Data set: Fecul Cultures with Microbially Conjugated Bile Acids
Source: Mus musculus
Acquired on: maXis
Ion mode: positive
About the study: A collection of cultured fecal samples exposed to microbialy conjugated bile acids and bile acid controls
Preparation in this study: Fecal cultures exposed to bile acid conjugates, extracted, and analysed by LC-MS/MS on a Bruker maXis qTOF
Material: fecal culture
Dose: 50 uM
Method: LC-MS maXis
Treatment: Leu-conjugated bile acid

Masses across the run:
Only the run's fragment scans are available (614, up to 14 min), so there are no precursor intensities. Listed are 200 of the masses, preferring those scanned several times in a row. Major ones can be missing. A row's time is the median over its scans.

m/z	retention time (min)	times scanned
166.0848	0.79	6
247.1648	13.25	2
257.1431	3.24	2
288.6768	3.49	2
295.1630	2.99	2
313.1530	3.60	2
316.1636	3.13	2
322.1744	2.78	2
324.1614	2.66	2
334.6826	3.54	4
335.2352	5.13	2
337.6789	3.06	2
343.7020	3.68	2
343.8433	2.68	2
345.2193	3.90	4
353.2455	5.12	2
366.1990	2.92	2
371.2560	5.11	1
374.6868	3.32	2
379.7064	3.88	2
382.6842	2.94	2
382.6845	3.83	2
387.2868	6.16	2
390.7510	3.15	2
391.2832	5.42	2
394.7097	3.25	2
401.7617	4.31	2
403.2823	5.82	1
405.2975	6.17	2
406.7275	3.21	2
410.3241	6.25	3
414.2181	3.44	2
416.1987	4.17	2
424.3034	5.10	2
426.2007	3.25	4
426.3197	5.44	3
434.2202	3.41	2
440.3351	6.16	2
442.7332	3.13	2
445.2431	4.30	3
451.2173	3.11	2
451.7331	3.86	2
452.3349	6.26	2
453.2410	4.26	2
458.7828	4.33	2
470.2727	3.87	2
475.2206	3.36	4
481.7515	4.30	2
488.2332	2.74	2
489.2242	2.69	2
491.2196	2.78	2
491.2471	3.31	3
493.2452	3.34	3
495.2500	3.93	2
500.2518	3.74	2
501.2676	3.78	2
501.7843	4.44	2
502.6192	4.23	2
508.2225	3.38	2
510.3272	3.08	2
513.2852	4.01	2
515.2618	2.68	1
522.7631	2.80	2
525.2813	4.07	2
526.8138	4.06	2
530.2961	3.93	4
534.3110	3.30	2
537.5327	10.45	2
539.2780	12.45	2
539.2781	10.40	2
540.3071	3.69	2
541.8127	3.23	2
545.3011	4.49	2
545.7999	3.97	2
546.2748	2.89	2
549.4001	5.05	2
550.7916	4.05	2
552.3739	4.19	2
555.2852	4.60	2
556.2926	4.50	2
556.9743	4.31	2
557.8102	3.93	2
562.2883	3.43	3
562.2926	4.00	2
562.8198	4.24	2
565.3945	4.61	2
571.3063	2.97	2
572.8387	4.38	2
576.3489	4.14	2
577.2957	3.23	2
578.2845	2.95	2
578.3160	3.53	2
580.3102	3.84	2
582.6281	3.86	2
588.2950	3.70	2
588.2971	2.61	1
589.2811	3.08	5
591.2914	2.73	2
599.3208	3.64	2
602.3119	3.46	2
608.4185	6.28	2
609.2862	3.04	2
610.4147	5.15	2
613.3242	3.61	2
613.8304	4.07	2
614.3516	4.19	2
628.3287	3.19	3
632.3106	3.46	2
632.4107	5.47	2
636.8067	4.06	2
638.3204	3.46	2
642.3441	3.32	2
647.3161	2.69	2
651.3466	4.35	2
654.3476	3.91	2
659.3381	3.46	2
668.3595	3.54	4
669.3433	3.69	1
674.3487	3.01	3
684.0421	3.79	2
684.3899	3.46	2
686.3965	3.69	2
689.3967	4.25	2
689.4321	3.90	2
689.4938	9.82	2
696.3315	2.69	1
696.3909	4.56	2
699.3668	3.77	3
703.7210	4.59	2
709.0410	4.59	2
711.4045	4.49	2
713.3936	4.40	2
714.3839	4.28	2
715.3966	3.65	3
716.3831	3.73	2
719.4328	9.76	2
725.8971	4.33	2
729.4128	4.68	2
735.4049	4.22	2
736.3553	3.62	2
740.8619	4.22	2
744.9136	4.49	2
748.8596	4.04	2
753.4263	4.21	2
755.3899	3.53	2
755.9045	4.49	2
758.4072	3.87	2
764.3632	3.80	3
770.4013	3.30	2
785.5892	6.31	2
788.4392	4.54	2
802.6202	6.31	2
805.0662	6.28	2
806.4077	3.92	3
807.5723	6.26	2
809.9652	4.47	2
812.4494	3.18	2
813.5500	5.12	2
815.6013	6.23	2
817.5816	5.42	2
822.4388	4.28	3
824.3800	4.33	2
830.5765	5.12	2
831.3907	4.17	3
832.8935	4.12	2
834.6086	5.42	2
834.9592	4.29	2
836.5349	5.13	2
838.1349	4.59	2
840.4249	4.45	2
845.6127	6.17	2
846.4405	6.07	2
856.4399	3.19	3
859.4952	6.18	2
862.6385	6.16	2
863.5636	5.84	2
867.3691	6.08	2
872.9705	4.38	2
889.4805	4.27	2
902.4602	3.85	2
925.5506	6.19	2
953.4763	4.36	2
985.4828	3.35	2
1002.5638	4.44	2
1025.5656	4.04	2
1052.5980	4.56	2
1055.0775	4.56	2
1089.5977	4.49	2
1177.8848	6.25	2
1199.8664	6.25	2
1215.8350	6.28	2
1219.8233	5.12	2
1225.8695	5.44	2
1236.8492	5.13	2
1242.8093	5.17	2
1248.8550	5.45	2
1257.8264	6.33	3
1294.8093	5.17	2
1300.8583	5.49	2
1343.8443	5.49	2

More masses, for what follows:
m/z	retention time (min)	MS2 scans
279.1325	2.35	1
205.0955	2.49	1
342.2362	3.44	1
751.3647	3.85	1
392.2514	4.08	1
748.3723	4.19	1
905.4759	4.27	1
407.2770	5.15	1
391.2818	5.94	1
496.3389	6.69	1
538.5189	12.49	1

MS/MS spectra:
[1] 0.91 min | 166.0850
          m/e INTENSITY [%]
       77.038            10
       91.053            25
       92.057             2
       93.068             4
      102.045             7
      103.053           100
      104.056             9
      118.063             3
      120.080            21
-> [M+H]+ of Phenylalanine (C9H11NO2); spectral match. NC(Cc1ccccc1)C(=O)O.
Assigned peaks: 77.038 = C6H5+ phenyl; 91.053 = C7H7+ benzyl/tropylium; 93.068 = C7H9+ (*Cc1ccccc1); 103.053 = C8H7+ (loss of CH5NO2); 118.063 = C8H8N+ (loss of CH4O2); 120.080 = C8H10N+ phenylalanine immonium

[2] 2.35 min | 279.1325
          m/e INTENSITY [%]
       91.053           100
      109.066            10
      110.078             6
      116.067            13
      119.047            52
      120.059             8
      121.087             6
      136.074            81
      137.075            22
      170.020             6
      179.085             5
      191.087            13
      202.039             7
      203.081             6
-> [M+H]+ of C14H18N2O4; a weak lead is tyrosyl-proline, NC(Cc1ccc(O)cc1)C(=O)N1CCCC1C(=O)O or something close to it. Confidence 0.58. Likely class: Carboxylic acids and derivatives.
Assigned peaks: 91.053 = C7H7+ (loss of C7H12N2O4); 119.047 = C8H7O+ (loss of C6H12N2O3); 136.074 = C8H10NO+ (loss of C6H9NO3); 203.081 = C11H11N2O2+ (loss of C3H8O2)

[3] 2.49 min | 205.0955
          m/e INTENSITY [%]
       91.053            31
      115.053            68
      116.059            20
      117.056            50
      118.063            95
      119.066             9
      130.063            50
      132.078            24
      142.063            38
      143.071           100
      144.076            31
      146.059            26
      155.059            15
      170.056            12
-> Putatively Tryptophan (C11H12N2O2, [M+H]+): NC(Cc1c[nH]c2ccccc12)C(=O)O Regioisomers cannot be ruled out by MS2.
Assigned peaks: 91.053 = C7H7+ (loss of C4H6N2O2); 115.053 = C9H7+ (loss of C2H6N2O2); 118.063 = C8H8N+ (*c1c[nH]c2ccccc12); 130.063 = C9H8N+ indolylmethyl (quinolinium); 132.078 = C9H10N+ (*Cc1c[nH]c2ccccc12); 142.063 = C10H8N+ (loss of CH5NO2); 146.059 = C9H8NO+ (loss of C2H5NO); 155.059 = C10H7N2+

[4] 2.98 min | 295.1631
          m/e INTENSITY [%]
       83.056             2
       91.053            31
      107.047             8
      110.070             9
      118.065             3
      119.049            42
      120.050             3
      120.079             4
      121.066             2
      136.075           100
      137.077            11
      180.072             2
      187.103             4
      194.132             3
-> [M+H]+ of C15H22N2O4: H-Tyr-Leu-OH, CC(C)CC(NC(=O)C(N)Cc1ccc(O)cc1)C(=O)O, or an isomer much like it. Confidence 0.93. Likely class: Carboxylic acids and derivatives.
Possible structures for C15H22N2O4 [M+H]+ (probability): H-Tyr-Leu-OH, CC(C)CC(NC(=O)C(N)Cc1ccc(O)cc1)C(=O)O: 0.40; H-Tyr-Ile-OH, CCC(C)C(NC(=O)C(N)Cc1ccc(O)cc1)C(=O)O: 0.09; not listed: 0.51
Assigned peaks: 91.053 = C7H7+; 107.047 = C7H7O+ (loss of C8H16N2O3); 119.049 = C8H7O+ (loss of C7H16N2O3); 136.075 = C8H10NO+ (loss of C7H13NO3)

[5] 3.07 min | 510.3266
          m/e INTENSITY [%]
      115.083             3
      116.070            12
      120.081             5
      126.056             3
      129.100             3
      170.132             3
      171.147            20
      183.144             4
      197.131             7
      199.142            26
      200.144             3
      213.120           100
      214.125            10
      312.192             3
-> [M+H]+ of C25H43N5O6; probably CC(C)C(N)C(=O)NC(C(=O)NC(C(=O)N1CCCC1C(=O)N1CCCC1C(=O)O)C(C)C)C(C)C or a near isomer. Confidence 0.75. Likely class: Polypeptides.
Assigned peaks: 116.070 = C5H10NO2+; 120.081 = C8H10N+; 171.147 = C9H19N2O+; 197.131 = C15H17+; 199.142 = C10H19N2O2+; 213.120 = C10H17N2O3+

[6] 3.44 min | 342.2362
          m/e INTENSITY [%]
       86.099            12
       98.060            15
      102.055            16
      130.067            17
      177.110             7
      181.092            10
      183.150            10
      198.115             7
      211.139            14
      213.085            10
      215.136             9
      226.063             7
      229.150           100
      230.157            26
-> [M+H]+ of C17H31N3O4; a weak lead is diprotin A, CCC(C)C(N)C(=O)N1CCCC1C(=O)NC(C(=O)O)C(C)CC or something close to it. Confidence 0.59.
Possible structures for C17H31N3O4 [M+H]+ (probability): diprotin A, CCC(C)C(N)C(=O)N1CCCC1C(=O)NC(C(=O)O)C(C)CC: 0.47; Ile-Pro-Leu, CCC(C)C(N)C(=O)N1CCCC1C(=O)NC(CC(C)C)C(=O)O: 0.04; Leu-Pro-Ile, CCC(C)C(NC(=O)C1CCCN1C(=O)C(N)CC(C)C)C(=O)O: 0.04; not listed: 0.45
Assigned peaks: 98.060 = C5H8NO+; 102.055 = C4H8NO2+; 213.085 = C9H13N2O4+ (loss of C8H19N); 215.136 = C10H19N2O3+ (loss of C7H13NO); 229.150 = C11H21N2O3+ (loss of C6H11NO)

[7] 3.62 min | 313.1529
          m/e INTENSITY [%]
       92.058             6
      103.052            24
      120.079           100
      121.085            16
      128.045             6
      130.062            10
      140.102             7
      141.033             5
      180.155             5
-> [M+H]+ of C18H20N2O3; probably Phe-Phe, NC(Cc1ccccc1)C(=O)NC(Cc1ccccc1)C(=O)O or a near isomer. Confidence 0.88. Likely class: Carboxylic acids and derivatives.
Assigned peaks: 103.052 = C8H7+; 120.079 = C8H10N+ (loss of C10H11NO3); 130.062 = C9H8N+ (loss of C9H13NO3)

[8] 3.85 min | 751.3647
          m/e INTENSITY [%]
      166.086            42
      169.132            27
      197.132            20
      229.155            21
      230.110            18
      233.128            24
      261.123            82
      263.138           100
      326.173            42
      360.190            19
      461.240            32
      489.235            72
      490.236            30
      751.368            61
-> [M+H]+ of C38H50N6O10; probably CC(C)C(NC(=O)C1CCCN1C(=O)C(N)Cc1ccc(O)cc1)C(=O)NC(CCC(=O)O)C(=O)N1CCCC1C(=O)NC(Cc1ccccc1)C(=O)O or a near isomer. Confidence 0.72.
Assigned peaks: 166.086 = C9H12NO2+; 169.132 = C9H17N2O+; 229.155 = C16H21O+; 230.110 = C9H16N3O4+; 326.173 = C20H24NO3+

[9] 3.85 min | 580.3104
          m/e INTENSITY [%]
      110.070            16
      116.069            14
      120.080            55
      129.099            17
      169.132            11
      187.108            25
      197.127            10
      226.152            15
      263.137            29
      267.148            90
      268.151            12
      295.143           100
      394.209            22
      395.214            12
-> [M+H]+ of C31H41N5O6; probably CC(NC(=O)C(NC(=O)C(Cc1ccccc1)NC(=O)C(N)Cc1ccccc1)C(C)C)C(=O)N1CCCC1C(=O)O or a near isomer. Confidence 0.76.
Assigned peaks: 110.070 = C5H8N3+; 116.069 = C5H10NO2+; 120.080 = C8H10N+; 169.132 = C9H17N2O+; 197.127 = C10H17N2O2+; 226.152 = C11H20N3O2+; 263.137 = C14H19N2O3+; 267.148 = C17H19N2O+

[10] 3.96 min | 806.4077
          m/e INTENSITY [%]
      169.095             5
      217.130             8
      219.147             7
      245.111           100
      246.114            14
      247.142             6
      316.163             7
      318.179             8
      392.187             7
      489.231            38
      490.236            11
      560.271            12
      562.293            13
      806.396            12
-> [M+H]+ of C41H55N7O10; a weak lead is CC(NC(=O)C(NC(=O)C(N)Cc1ccccc1)C(C)C)C(=O)N1CCCC1C(=O)NC(Cc1ccccc1)C(=O)N1CCCC1C(=O)NC(CCC(=O)O)C(=O)O or something close to it. Confidence 0.59. Likely class: Carboxylic acids and derivatives.
Assigned peaks: 169.095 = C8H13N2O2+; 219.147 = C13H19N2O+; 247.142 = C14H19N2O2+; 806.396 = precursor

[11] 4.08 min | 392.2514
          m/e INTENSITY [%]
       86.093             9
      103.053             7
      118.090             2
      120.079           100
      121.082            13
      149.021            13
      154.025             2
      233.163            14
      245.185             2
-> [M+H]+ of C21H33N3O4; a weak lead is Phe-Leu-Ile, CCC(C)C(NC(=O)C(CC(C)C)NC(=O)C(N)Cc1ccccc1)C(=O)O or something close to it. Confidence 0.52. Likely class: Polypeptides.
Assigned peaks: 103.053 = C8H7+; 120.079 = C8H10N+; 149.021 = C8H5O3+; 233.163 = C14H21N2O+ (loss of C7H13NO3)

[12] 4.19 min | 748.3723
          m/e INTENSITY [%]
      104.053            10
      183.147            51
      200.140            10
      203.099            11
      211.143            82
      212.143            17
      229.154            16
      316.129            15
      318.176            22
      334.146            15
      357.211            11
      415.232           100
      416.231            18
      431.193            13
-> [M+H]+ of C35H53N7O9S; a weak lead is CSCCC(NC(=O)C(NC(=O)C(N)C(C)O)C(C)O)C(=O)N1CCCC1C(=O)NC(CC(C)C)C(=O)NC(Cc1c[nH]c2ccccc12)C(=O)O or something close to it. Confidence 0.50.
Assigned peaks: 104.053 = C4H10NS+; 183.147 = C10H19N2O+; 200.140 = C14H18N+; 203.099 = C8H15N2O4+; 211.143 = C11H19N2O2+

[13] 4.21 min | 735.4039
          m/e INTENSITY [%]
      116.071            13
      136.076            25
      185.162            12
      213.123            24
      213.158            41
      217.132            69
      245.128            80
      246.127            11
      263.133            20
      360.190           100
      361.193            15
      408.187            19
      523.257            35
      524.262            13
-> [M+H]+ of C39H54N6O8; a weak lead is CC(C)CC(N)C(=O)NC(C(=O)NC(Cc1ccc(O)cc1)C(=O)N1CCCC1C(=O)NC(Cc1ccccc1)C(=O)N1CCCC1C(=O)O)C(C)C or something close to it. Confidence 0.52. Likely class: Polypeptides.
Possible structures for C39H54N6O8 [M+H]+ (probability): CC(C)CC(N)C(=O)NC(C(=O)NC(Cc1ccc(O)cc1)C(=O)N1CCCC1C(=O)NC(Cc1ccccc1)C(=O)N1CCCC1C(=O)O)C(C)C: 0.38; CCC(C)C(NC(=O)C(N)C(C)C)C(=O)NC(Cc1ccc(O)cc1)C(=O)N1CCCC1C(=O)NC(Cc1ccccc1)C(=O)N1CCCC1C(=O)O (in silico): 0.03; not listed: 0.59
Assigned peaks: 136.076 = C8H10NO+; 185.162 = C10H21N2O+; 213.158 = C11H21N2O2+; 217.132 = C13H17N2O+; 246.127 = C18H16N+; 523.257 = C27H35N6O5+

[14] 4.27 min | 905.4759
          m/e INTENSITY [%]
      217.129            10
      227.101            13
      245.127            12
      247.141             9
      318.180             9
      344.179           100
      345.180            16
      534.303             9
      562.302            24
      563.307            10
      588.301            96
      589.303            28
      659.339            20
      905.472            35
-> [M+H]+ of C46H64N8O11; a weak lead is CC(NC(=O)C(NC(=O)C(N)Cc1ccccc1)C(C)C)C(=O)N1CCCC1C(=O)NC(Cc1ccccc1)C(=O)N1CCCC1C(=O)NC(CCC(=O)O)C(=O)NC(C(=O)O)C(C)C or something close to it. Confidence 0.65. Likely class: Carboxylic acids and derivatives.

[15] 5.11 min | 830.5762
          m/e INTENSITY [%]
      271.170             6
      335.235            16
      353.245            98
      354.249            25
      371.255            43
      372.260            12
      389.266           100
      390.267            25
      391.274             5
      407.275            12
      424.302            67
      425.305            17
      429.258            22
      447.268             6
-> [2M+NH4]+ of C24H38O5, probably 3-alpha-7-beta-12-keto, CC(CCC(=O)O)C1CCC2C3C(O)CC4CC(O)CCC4(C)C3CC(=O)C12C. Confidence 0.74. Likely class: Steroids and steroid derivatives. Another ion of the same compound would help confirm this.
Assigned peaks: 335.235 = C24H31O+; 353.245 = C24H33O2+; 371.255 = C24H35O3+; 389.266 = C24H37O4+; 407.275 = C24H39O5+; 424.302 = C24H42NO5+

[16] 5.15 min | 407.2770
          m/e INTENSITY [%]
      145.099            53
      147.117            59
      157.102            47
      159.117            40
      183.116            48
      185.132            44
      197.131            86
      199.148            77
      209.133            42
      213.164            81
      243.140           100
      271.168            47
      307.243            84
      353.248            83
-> Comes out with scan 15, and the two masses fit one molecule, C24H38O5, as [2M+NH4]+ there and [M+H]+ here. [M+H]+ of C24H38O5, probably 3-alpha-7-beta-12-keto, CC(CCC(=O)O)C1CCC2C3C(O)CC4CC(O)CCC4(C)C3CC(=O)C12C. Confidence 0.77. Likely class: Steroids and steroid derivatives.
Possible structures for C24H38O5 [M+H]+ (probability): 3-alpha-7-beta-12-keto, CC(CCC(=O)O)C1CCC2C3C(O)CC4CC(O)CCC4(C)C3CC(=O)C12C: 0.77; CC(CCC(=O)O)C1CC(=O)C2C3CCC4CC(O)CCC4(C)C3CC(O)C12C: 0.03; not listed: 0.20
Assigned peaks: 145.099 = C11H13+; 147.117 = C11H15+; 183.116 = C14H15+; 185.132 = C14H17+; 197.131 = C15H17+; 199.148 = C15H19+; 307.243 = C16H35O5+ (loss of C8H4); 353.248 = C24H33O2+ (loss of 3 H2O)

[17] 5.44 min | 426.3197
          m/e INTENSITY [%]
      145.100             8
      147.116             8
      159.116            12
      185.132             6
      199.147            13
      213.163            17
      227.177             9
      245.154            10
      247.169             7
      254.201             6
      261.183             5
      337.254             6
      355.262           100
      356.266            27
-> Putatively cholic acid (C24H40O5, [M+NH4]+): CC(CCC(=O)O)C1CCC2C3C(O)CC4CC(O)CCC4(C)C3CC(O)C12C. Class: Lipids and lipid-like molecules > Steroids and steroid derivatives.
Assigned peaks: 145.100 = C11H13+; 147.116 = C11H15+; 159.116 = C12H15+; 185.132 = C14H17+; 199.147 = C15H19+; 213.163 = C16H21+; 227.177 = C17H23+; 355.262 = C24H35O2+

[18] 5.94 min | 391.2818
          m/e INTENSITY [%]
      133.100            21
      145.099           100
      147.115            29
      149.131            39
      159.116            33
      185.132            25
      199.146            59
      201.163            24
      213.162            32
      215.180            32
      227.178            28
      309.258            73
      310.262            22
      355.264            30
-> Tentative: 12-Ketolithocholic acid (C24H38O4, [M+H]+), CC(CCC(=O)O)C1CCC2C3CCC4CC(O)CCC4(C)C3CC(=O)C12C, or a close isomer.
Assigned peaks: 145.099 = C11H13+; 147.115 = C11H15+; 149.131 = C11H17+; 159.116 = C12H15+; 185.132 = C14H17+; 199.146 = C15H19+ (loss of C9H20O4); 201.163 = C15H21+ (loss of C9H18O4); 213.162 = C16H21+ (loss of C8H18O4); 227.178 = C17H23+ (loss of C7H16O4); 309.258 = C23H33+; 355.264 = C24H35O2+ (loss of 2 H2O)

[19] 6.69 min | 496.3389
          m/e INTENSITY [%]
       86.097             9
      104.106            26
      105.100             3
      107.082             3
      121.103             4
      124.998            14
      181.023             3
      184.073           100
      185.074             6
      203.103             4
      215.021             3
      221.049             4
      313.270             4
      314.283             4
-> Level 3: LPC 16:0 | C24H50NO7P | [M+H]+.
Assigned peaks: 86.097 = C5H12N+; 104.106 = C5H14NO+; 124.998 = C2H6O4P+; 313.270 = C19H37O3+ (loss of C5H14NO4P); 314.283 = C22H36N+

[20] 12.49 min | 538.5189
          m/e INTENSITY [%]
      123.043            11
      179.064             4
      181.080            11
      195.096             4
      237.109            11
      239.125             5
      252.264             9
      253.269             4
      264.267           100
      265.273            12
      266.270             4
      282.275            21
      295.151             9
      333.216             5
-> Level 3: Cer 18:1;O2/16:0 | C34H67NO3 | [M+H]+. Double-bond positions are not determined.
Assigned peaks: 123.043 = C7H7O2+; 252.264 = C17H34N+; 264.267 = C18H34N+; 282.275 = C18H36NO+

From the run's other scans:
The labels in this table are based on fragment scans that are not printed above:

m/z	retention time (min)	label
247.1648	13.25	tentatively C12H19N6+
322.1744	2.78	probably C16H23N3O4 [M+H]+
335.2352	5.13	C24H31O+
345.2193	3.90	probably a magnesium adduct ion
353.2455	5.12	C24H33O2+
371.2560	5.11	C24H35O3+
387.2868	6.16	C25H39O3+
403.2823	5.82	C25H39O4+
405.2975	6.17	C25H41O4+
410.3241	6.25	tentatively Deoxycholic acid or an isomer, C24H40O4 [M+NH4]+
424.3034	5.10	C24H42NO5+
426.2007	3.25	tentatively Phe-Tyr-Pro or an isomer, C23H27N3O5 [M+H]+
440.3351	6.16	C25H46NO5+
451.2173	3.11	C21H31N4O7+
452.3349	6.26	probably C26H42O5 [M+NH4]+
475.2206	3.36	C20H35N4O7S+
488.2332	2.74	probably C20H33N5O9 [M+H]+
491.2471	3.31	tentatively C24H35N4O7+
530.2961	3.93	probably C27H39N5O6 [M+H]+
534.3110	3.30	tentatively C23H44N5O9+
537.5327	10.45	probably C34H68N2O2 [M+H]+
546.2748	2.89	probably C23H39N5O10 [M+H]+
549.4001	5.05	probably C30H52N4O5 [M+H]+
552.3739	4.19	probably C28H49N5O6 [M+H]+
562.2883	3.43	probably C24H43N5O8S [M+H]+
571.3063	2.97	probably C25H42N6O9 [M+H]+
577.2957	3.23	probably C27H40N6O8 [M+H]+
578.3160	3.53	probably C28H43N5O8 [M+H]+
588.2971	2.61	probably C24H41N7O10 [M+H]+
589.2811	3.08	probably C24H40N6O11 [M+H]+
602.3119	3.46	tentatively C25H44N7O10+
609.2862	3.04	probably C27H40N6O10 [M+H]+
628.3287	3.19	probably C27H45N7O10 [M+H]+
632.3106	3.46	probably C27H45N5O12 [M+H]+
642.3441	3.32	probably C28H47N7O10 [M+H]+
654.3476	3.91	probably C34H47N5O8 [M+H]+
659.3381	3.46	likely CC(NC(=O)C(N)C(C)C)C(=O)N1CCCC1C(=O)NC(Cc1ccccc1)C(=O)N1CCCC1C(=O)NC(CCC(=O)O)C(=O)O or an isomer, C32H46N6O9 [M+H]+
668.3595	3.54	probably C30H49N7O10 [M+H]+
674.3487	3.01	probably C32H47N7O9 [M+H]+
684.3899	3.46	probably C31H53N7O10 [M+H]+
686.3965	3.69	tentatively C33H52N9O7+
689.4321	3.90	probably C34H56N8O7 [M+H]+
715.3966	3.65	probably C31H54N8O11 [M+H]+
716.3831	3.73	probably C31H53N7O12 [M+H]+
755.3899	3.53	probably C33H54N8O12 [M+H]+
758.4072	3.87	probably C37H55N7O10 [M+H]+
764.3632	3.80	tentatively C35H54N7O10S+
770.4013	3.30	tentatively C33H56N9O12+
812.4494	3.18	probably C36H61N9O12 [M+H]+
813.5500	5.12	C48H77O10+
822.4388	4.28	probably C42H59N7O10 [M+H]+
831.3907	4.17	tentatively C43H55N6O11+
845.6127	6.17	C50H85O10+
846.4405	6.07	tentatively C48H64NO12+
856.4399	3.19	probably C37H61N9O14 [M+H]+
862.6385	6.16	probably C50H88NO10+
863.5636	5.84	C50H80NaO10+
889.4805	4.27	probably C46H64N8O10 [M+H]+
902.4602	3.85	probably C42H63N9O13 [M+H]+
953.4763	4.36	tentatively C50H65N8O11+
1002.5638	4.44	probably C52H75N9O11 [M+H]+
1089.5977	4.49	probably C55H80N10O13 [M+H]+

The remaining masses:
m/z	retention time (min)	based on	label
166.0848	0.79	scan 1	putatively Phenylalanine, C9H11NO2 [M+H]+
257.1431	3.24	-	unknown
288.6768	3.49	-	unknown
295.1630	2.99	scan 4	H-Tyr-Leu-OH or an isomer, C15H22N2O4 [M+H]+
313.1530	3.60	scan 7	likely Phe-Phe or an isomer, C18H20N2O3 [M+H]+
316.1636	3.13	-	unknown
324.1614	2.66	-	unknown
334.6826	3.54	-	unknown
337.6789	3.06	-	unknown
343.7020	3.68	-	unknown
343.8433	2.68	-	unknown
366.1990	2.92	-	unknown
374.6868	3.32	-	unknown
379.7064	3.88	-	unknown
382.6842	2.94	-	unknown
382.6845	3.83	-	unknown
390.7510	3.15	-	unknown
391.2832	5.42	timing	probably [M+H-H2O]+ of the molecule that gives 426.3197 (putatively cholic acid)
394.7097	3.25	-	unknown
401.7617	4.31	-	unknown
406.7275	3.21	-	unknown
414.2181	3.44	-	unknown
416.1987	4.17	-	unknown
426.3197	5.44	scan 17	putatively cholic acid, C24H40O5 [M+NH4]+
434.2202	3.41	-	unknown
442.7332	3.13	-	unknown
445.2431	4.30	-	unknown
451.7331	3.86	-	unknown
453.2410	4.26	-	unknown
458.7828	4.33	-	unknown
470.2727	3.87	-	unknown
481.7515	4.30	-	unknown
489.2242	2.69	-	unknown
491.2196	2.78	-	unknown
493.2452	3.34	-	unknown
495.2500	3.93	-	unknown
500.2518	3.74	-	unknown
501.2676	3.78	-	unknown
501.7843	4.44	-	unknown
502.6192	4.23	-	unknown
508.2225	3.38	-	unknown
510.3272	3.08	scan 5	likely CC(C)C(N)C(=O)NC(C(=O)NC(C(=O)N1CCCC1C(=O)N1CCCC1C(=O)O)C(C)C)C(C)C or an isomer, C25H43N5O6 [M+H]+
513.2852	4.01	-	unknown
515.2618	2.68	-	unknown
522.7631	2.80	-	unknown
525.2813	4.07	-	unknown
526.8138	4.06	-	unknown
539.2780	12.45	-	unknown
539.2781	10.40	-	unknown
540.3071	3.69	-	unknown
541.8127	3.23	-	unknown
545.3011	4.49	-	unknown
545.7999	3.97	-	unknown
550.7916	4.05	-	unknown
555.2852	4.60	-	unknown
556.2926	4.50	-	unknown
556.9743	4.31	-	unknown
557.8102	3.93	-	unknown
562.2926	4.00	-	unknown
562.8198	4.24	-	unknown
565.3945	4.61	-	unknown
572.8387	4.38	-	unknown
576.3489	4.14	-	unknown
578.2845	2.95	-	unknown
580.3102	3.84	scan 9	likely CC(NC(=O)C(NC(=O)C(Cc1ccccc1)NC(=O)C(N)Cc1ccccc1)C(C)C)C(=O)N1CCCC1C(=O)O or an isomer, C31H41N5O6 [M+H]+
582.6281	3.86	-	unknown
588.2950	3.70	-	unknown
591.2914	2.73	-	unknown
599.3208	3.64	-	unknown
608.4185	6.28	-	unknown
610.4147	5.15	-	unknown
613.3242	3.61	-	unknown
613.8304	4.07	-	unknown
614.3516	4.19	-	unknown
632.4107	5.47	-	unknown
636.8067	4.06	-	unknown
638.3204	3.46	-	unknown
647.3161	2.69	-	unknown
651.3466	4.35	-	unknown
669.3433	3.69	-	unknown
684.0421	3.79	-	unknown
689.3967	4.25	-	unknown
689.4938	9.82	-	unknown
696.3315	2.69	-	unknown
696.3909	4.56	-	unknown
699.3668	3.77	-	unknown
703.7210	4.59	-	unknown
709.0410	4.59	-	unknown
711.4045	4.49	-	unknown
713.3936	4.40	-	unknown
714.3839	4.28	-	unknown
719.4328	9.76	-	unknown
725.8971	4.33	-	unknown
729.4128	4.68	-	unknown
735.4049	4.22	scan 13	tentatively CC(C)CC(N)C(=O)NC(C(=O)NC(Cc1ccc(O)cc1)C(=O)N1CCCC1C(=O)NC(Cc1ccccc1)C(=O)N1CCCC1C(=O)O)C(C)C or an isomer, C39H54N6O8 [M+H]+
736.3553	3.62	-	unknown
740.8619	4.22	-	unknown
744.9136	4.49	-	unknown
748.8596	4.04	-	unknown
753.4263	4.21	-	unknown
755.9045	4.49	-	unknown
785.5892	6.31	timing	probably [2M+H]+ of the molecule that gives 410.3241 (tentatively Deoxycholic acid or an isomer)
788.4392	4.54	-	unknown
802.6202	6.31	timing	probably [2M+NH4]+ of the molecule that gives 410.3241 (tentatively Deoxycholic acid or an isomer)
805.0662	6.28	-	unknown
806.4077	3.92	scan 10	tentatively CC(NC(=O)C(NC(=O)C(N)Cc1ccccc1)C(C)C)C(=O)N1CCCC1C(=O)NC(Cc1ccccc1)C(=O)N1CCCC1C(=O)NC(CCC(=O)O)C(=O)O or an isomer, C41H55N7O10 [M+H]+
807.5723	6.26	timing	probably [2M+Na]+ of the molecule that gives 410.3241 (tentatively Deoxycholic acid or an isomer)
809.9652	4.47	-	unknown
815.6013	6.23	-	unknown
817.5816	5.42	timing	probably [2M+H]+ of the molecule that gives 426.3197 (putatively cholic acid)
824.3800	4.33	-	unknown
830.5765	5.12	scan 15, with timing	probably [2M+NH4]+ of the molecule that gives 407.2770 (likely 3-alpha-7-beta-12-keto)
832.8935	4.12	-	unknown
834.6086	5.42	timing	probably [2M+NH4]+ of the molecule that gives 426.3197 (putatively cholic acid)
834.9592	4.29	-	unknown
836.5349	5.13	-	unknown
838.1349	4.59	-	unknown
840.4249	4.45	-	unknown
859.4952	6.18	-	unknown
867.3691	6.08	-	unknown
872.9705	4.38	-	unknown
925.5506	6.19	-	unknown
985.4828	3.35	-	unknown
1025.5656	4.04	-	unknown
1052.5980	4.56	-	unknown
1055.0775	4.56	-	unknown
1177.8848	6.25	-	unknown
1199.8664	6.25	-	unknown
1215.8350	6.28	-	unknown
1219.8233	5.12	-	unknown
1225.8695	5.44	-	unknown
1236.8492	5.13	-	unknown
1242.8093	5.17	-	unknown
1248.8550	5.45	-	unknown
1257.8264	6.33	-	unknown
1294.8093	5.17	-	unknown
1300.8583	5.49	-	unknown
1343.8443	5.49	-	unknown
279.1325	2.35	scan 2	tentatively tyrosyl-proline or an isomer, C14H18N2O4 [M+H]+
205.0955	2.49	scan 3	putatively Tryptophan, C11H12N2O2 [M+H]+
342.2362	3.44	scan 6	tentatively diprotin A or an isomer, C17H31N3O4 [M+H]+
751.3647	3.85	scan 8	likely CC(C)C(NC(=O)C1CCCN1C(=O)C(N)Cc1ccc(O)cc1)C(=O)NC(CCC(=O)O)C(=O)N1CCCC1C(=O)NC(Cc1ccccc1)C(=O)O or an isomer, C38H50N6O10 [M+H]+
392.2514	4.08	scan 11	tentatively Phe-Leu-Ile or an isomer, C21H33N3O4 [M+H]+
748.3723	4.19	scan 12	tentatively CSCCC(NC(=O)C(NC(=O)C(N)C(C)O)C(C)O)C(=O)N1CCCC1C(=O)NC(CC(C)C)C(=O)NC(Cc1c[nH]c2ccccc12)C(=O)O or an isomer, C35H53N7O9S [M+H]+
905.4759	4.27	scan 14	tentatively CC(NC(=O)C(NC(=O)C(N)Cc1ccccc1)C(C)C)C(=O)N1CCCC1C(=O)NC(Cc1ccccc1)C(=O)N1CCCC1C(=O)NC(CCC(=O)O)C(=O)NC(C(=O)O)C(C)C or an isomer, C46H64N8O11 [M+H]+
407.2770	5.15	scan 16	likely 3-alpha-7-beta-12-keto, C24H38O5 [M+H]+
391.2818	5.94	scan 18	tentatively 12-Ketolithocholic acid or an isomer, C24H38O4 [M+H]+
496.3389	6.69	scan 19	LPC 16:0, C24H50NO7P [M+H]+
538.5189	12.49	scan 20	Cer 18:1;O2/16:0, C34H67NO3 [M+H]+

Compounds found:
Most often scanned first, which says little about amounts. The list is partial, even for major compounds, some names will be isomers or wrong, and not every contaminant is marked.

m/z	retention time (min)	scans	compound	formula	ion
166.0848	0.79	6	putatively Phenylalanine	C9H11NO2	[M+H]+
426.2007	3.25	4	tentatively Phe-Tyr-Pro or an isomer	C23H27N3O5	[M+H]+
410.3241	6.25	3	tentatively Deoxycholic acid or an isomer	C24H40O4	[M+NH4]+
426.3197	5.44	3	putatively cholic acid	C24H40O5	[M+NH4]+
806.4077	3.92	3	tentatively CC(NC(=O)C(NC(=O)C(N)Cc1ccccc1)C(C)C)C(=O)N1CCCC1C(=O)NC(Cc1ccccc1)C(=O)N1CCCC1C(=O)NC(CCC(=O)O)C(=O)O or an isomer	C41H55N7O10	[M+H]+
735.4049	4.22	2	tentatively CC(C)CC(N)C(=O)NC(C(=O)NC(Cc1ccc(O)cc1)C(=O)N1CCCC1C(=O)NC(Cc1ccccc1)C(=O)N1CCCC1C(=O)O)C(C)C or an isomer	C39H54N6O8	[M+H]+
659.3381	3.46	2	likely CC(NC(=O)C(N)C(C)C)C(=O)N1CCCC1C(=O)NC(Cc1ccccc1)C(=O)N1CCCC1C(=O)NC(CCC(=O)O)C(=O)O or an isomer	C32H46N6O9	[M+H]+
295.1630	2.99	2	H-Tyr-Leu-OH or an isomer	C15H22N2O4	[M+H]+
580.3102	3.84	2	likely CC(NC(=O)C(NC(=O)C(Cc1ccccc1)NC(=O)C(N)Cc1ccccc1)C(C)C)C(=O)N1CCCC1C(=O)O or an isomer	C31H41N5O6	[M+H]+
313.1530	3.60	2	likely Phe-Phe or an isomer	C18H20N2O3	[M+H]+
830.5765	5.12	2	likely 3-alpha-7-beta-12-keto	C24H38O5	probably [2M+NH4]+
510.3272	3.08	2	likely CC(C)C(N)C(=O)NC(C(=O)NC(C(=O)N1CCCC1C(=O)N1CCCC1C(=O)O)C(C)C)C(C)C or an isomer	C25H43N5O6	[M+H]+
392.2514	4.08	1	tentatively Phe-Leu-Ile or an isomer	C21H33N3O4	[M+H]+
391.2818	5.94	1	tentatively 12-Ketolithocholic acid or an isomer	C24H38O4	[M+H]+
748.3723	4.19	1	tentatively CSCCC(NC(=O)C(NC(=O)C(N)C(C)O)C(C)O)C(=O)N1CCCC1C(=O)NC(CC(C)C)C(=O)NC(Cc1c[nH]c2ccccc12)C(=O)O or an isomer	C35H53N7O9S	[M+H]+
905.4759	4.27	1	tentatively CC(NC(=O)C(NC(=O)C(N)Cc1ccccc1)C(C)C)C(=O)N1CCCC1C(=O)NC(Cc1ccccc1)C(=O)N1CCCC1C(=O)NC(CCC(=O)O)C(=O)NC(C(=O)O)C(C)C or an isomer	C46H64N8O11	[M+H]+
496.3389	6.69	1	LPC 16:0	C24H50NO7P	[M+H]+
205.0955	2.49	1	putatively Tryptophan	C11H12N2O2	[M+H]+
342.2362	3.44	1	tentatively diprotin A or an isomer	C17H31N3O4	[M+H]+
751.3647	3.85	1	likely CC(C)C(NC(=O)C1CCCN1C(=O)C(N)Cc1ccc(O)cc1)C(=O)NC(CCC(=O)O)C(=O)N1CCCC1C(=O)NC(Cc1ccccc1)C(=O)O or an isomer	C38H50N6O10	[M+H]+
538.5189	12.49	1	Cer 18:1;O2/16:0	C34H67NO3	[M+H]+
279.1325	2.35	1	tentatively tyrosyl-proline or an isomer	C14H18N2O4	[M+H]+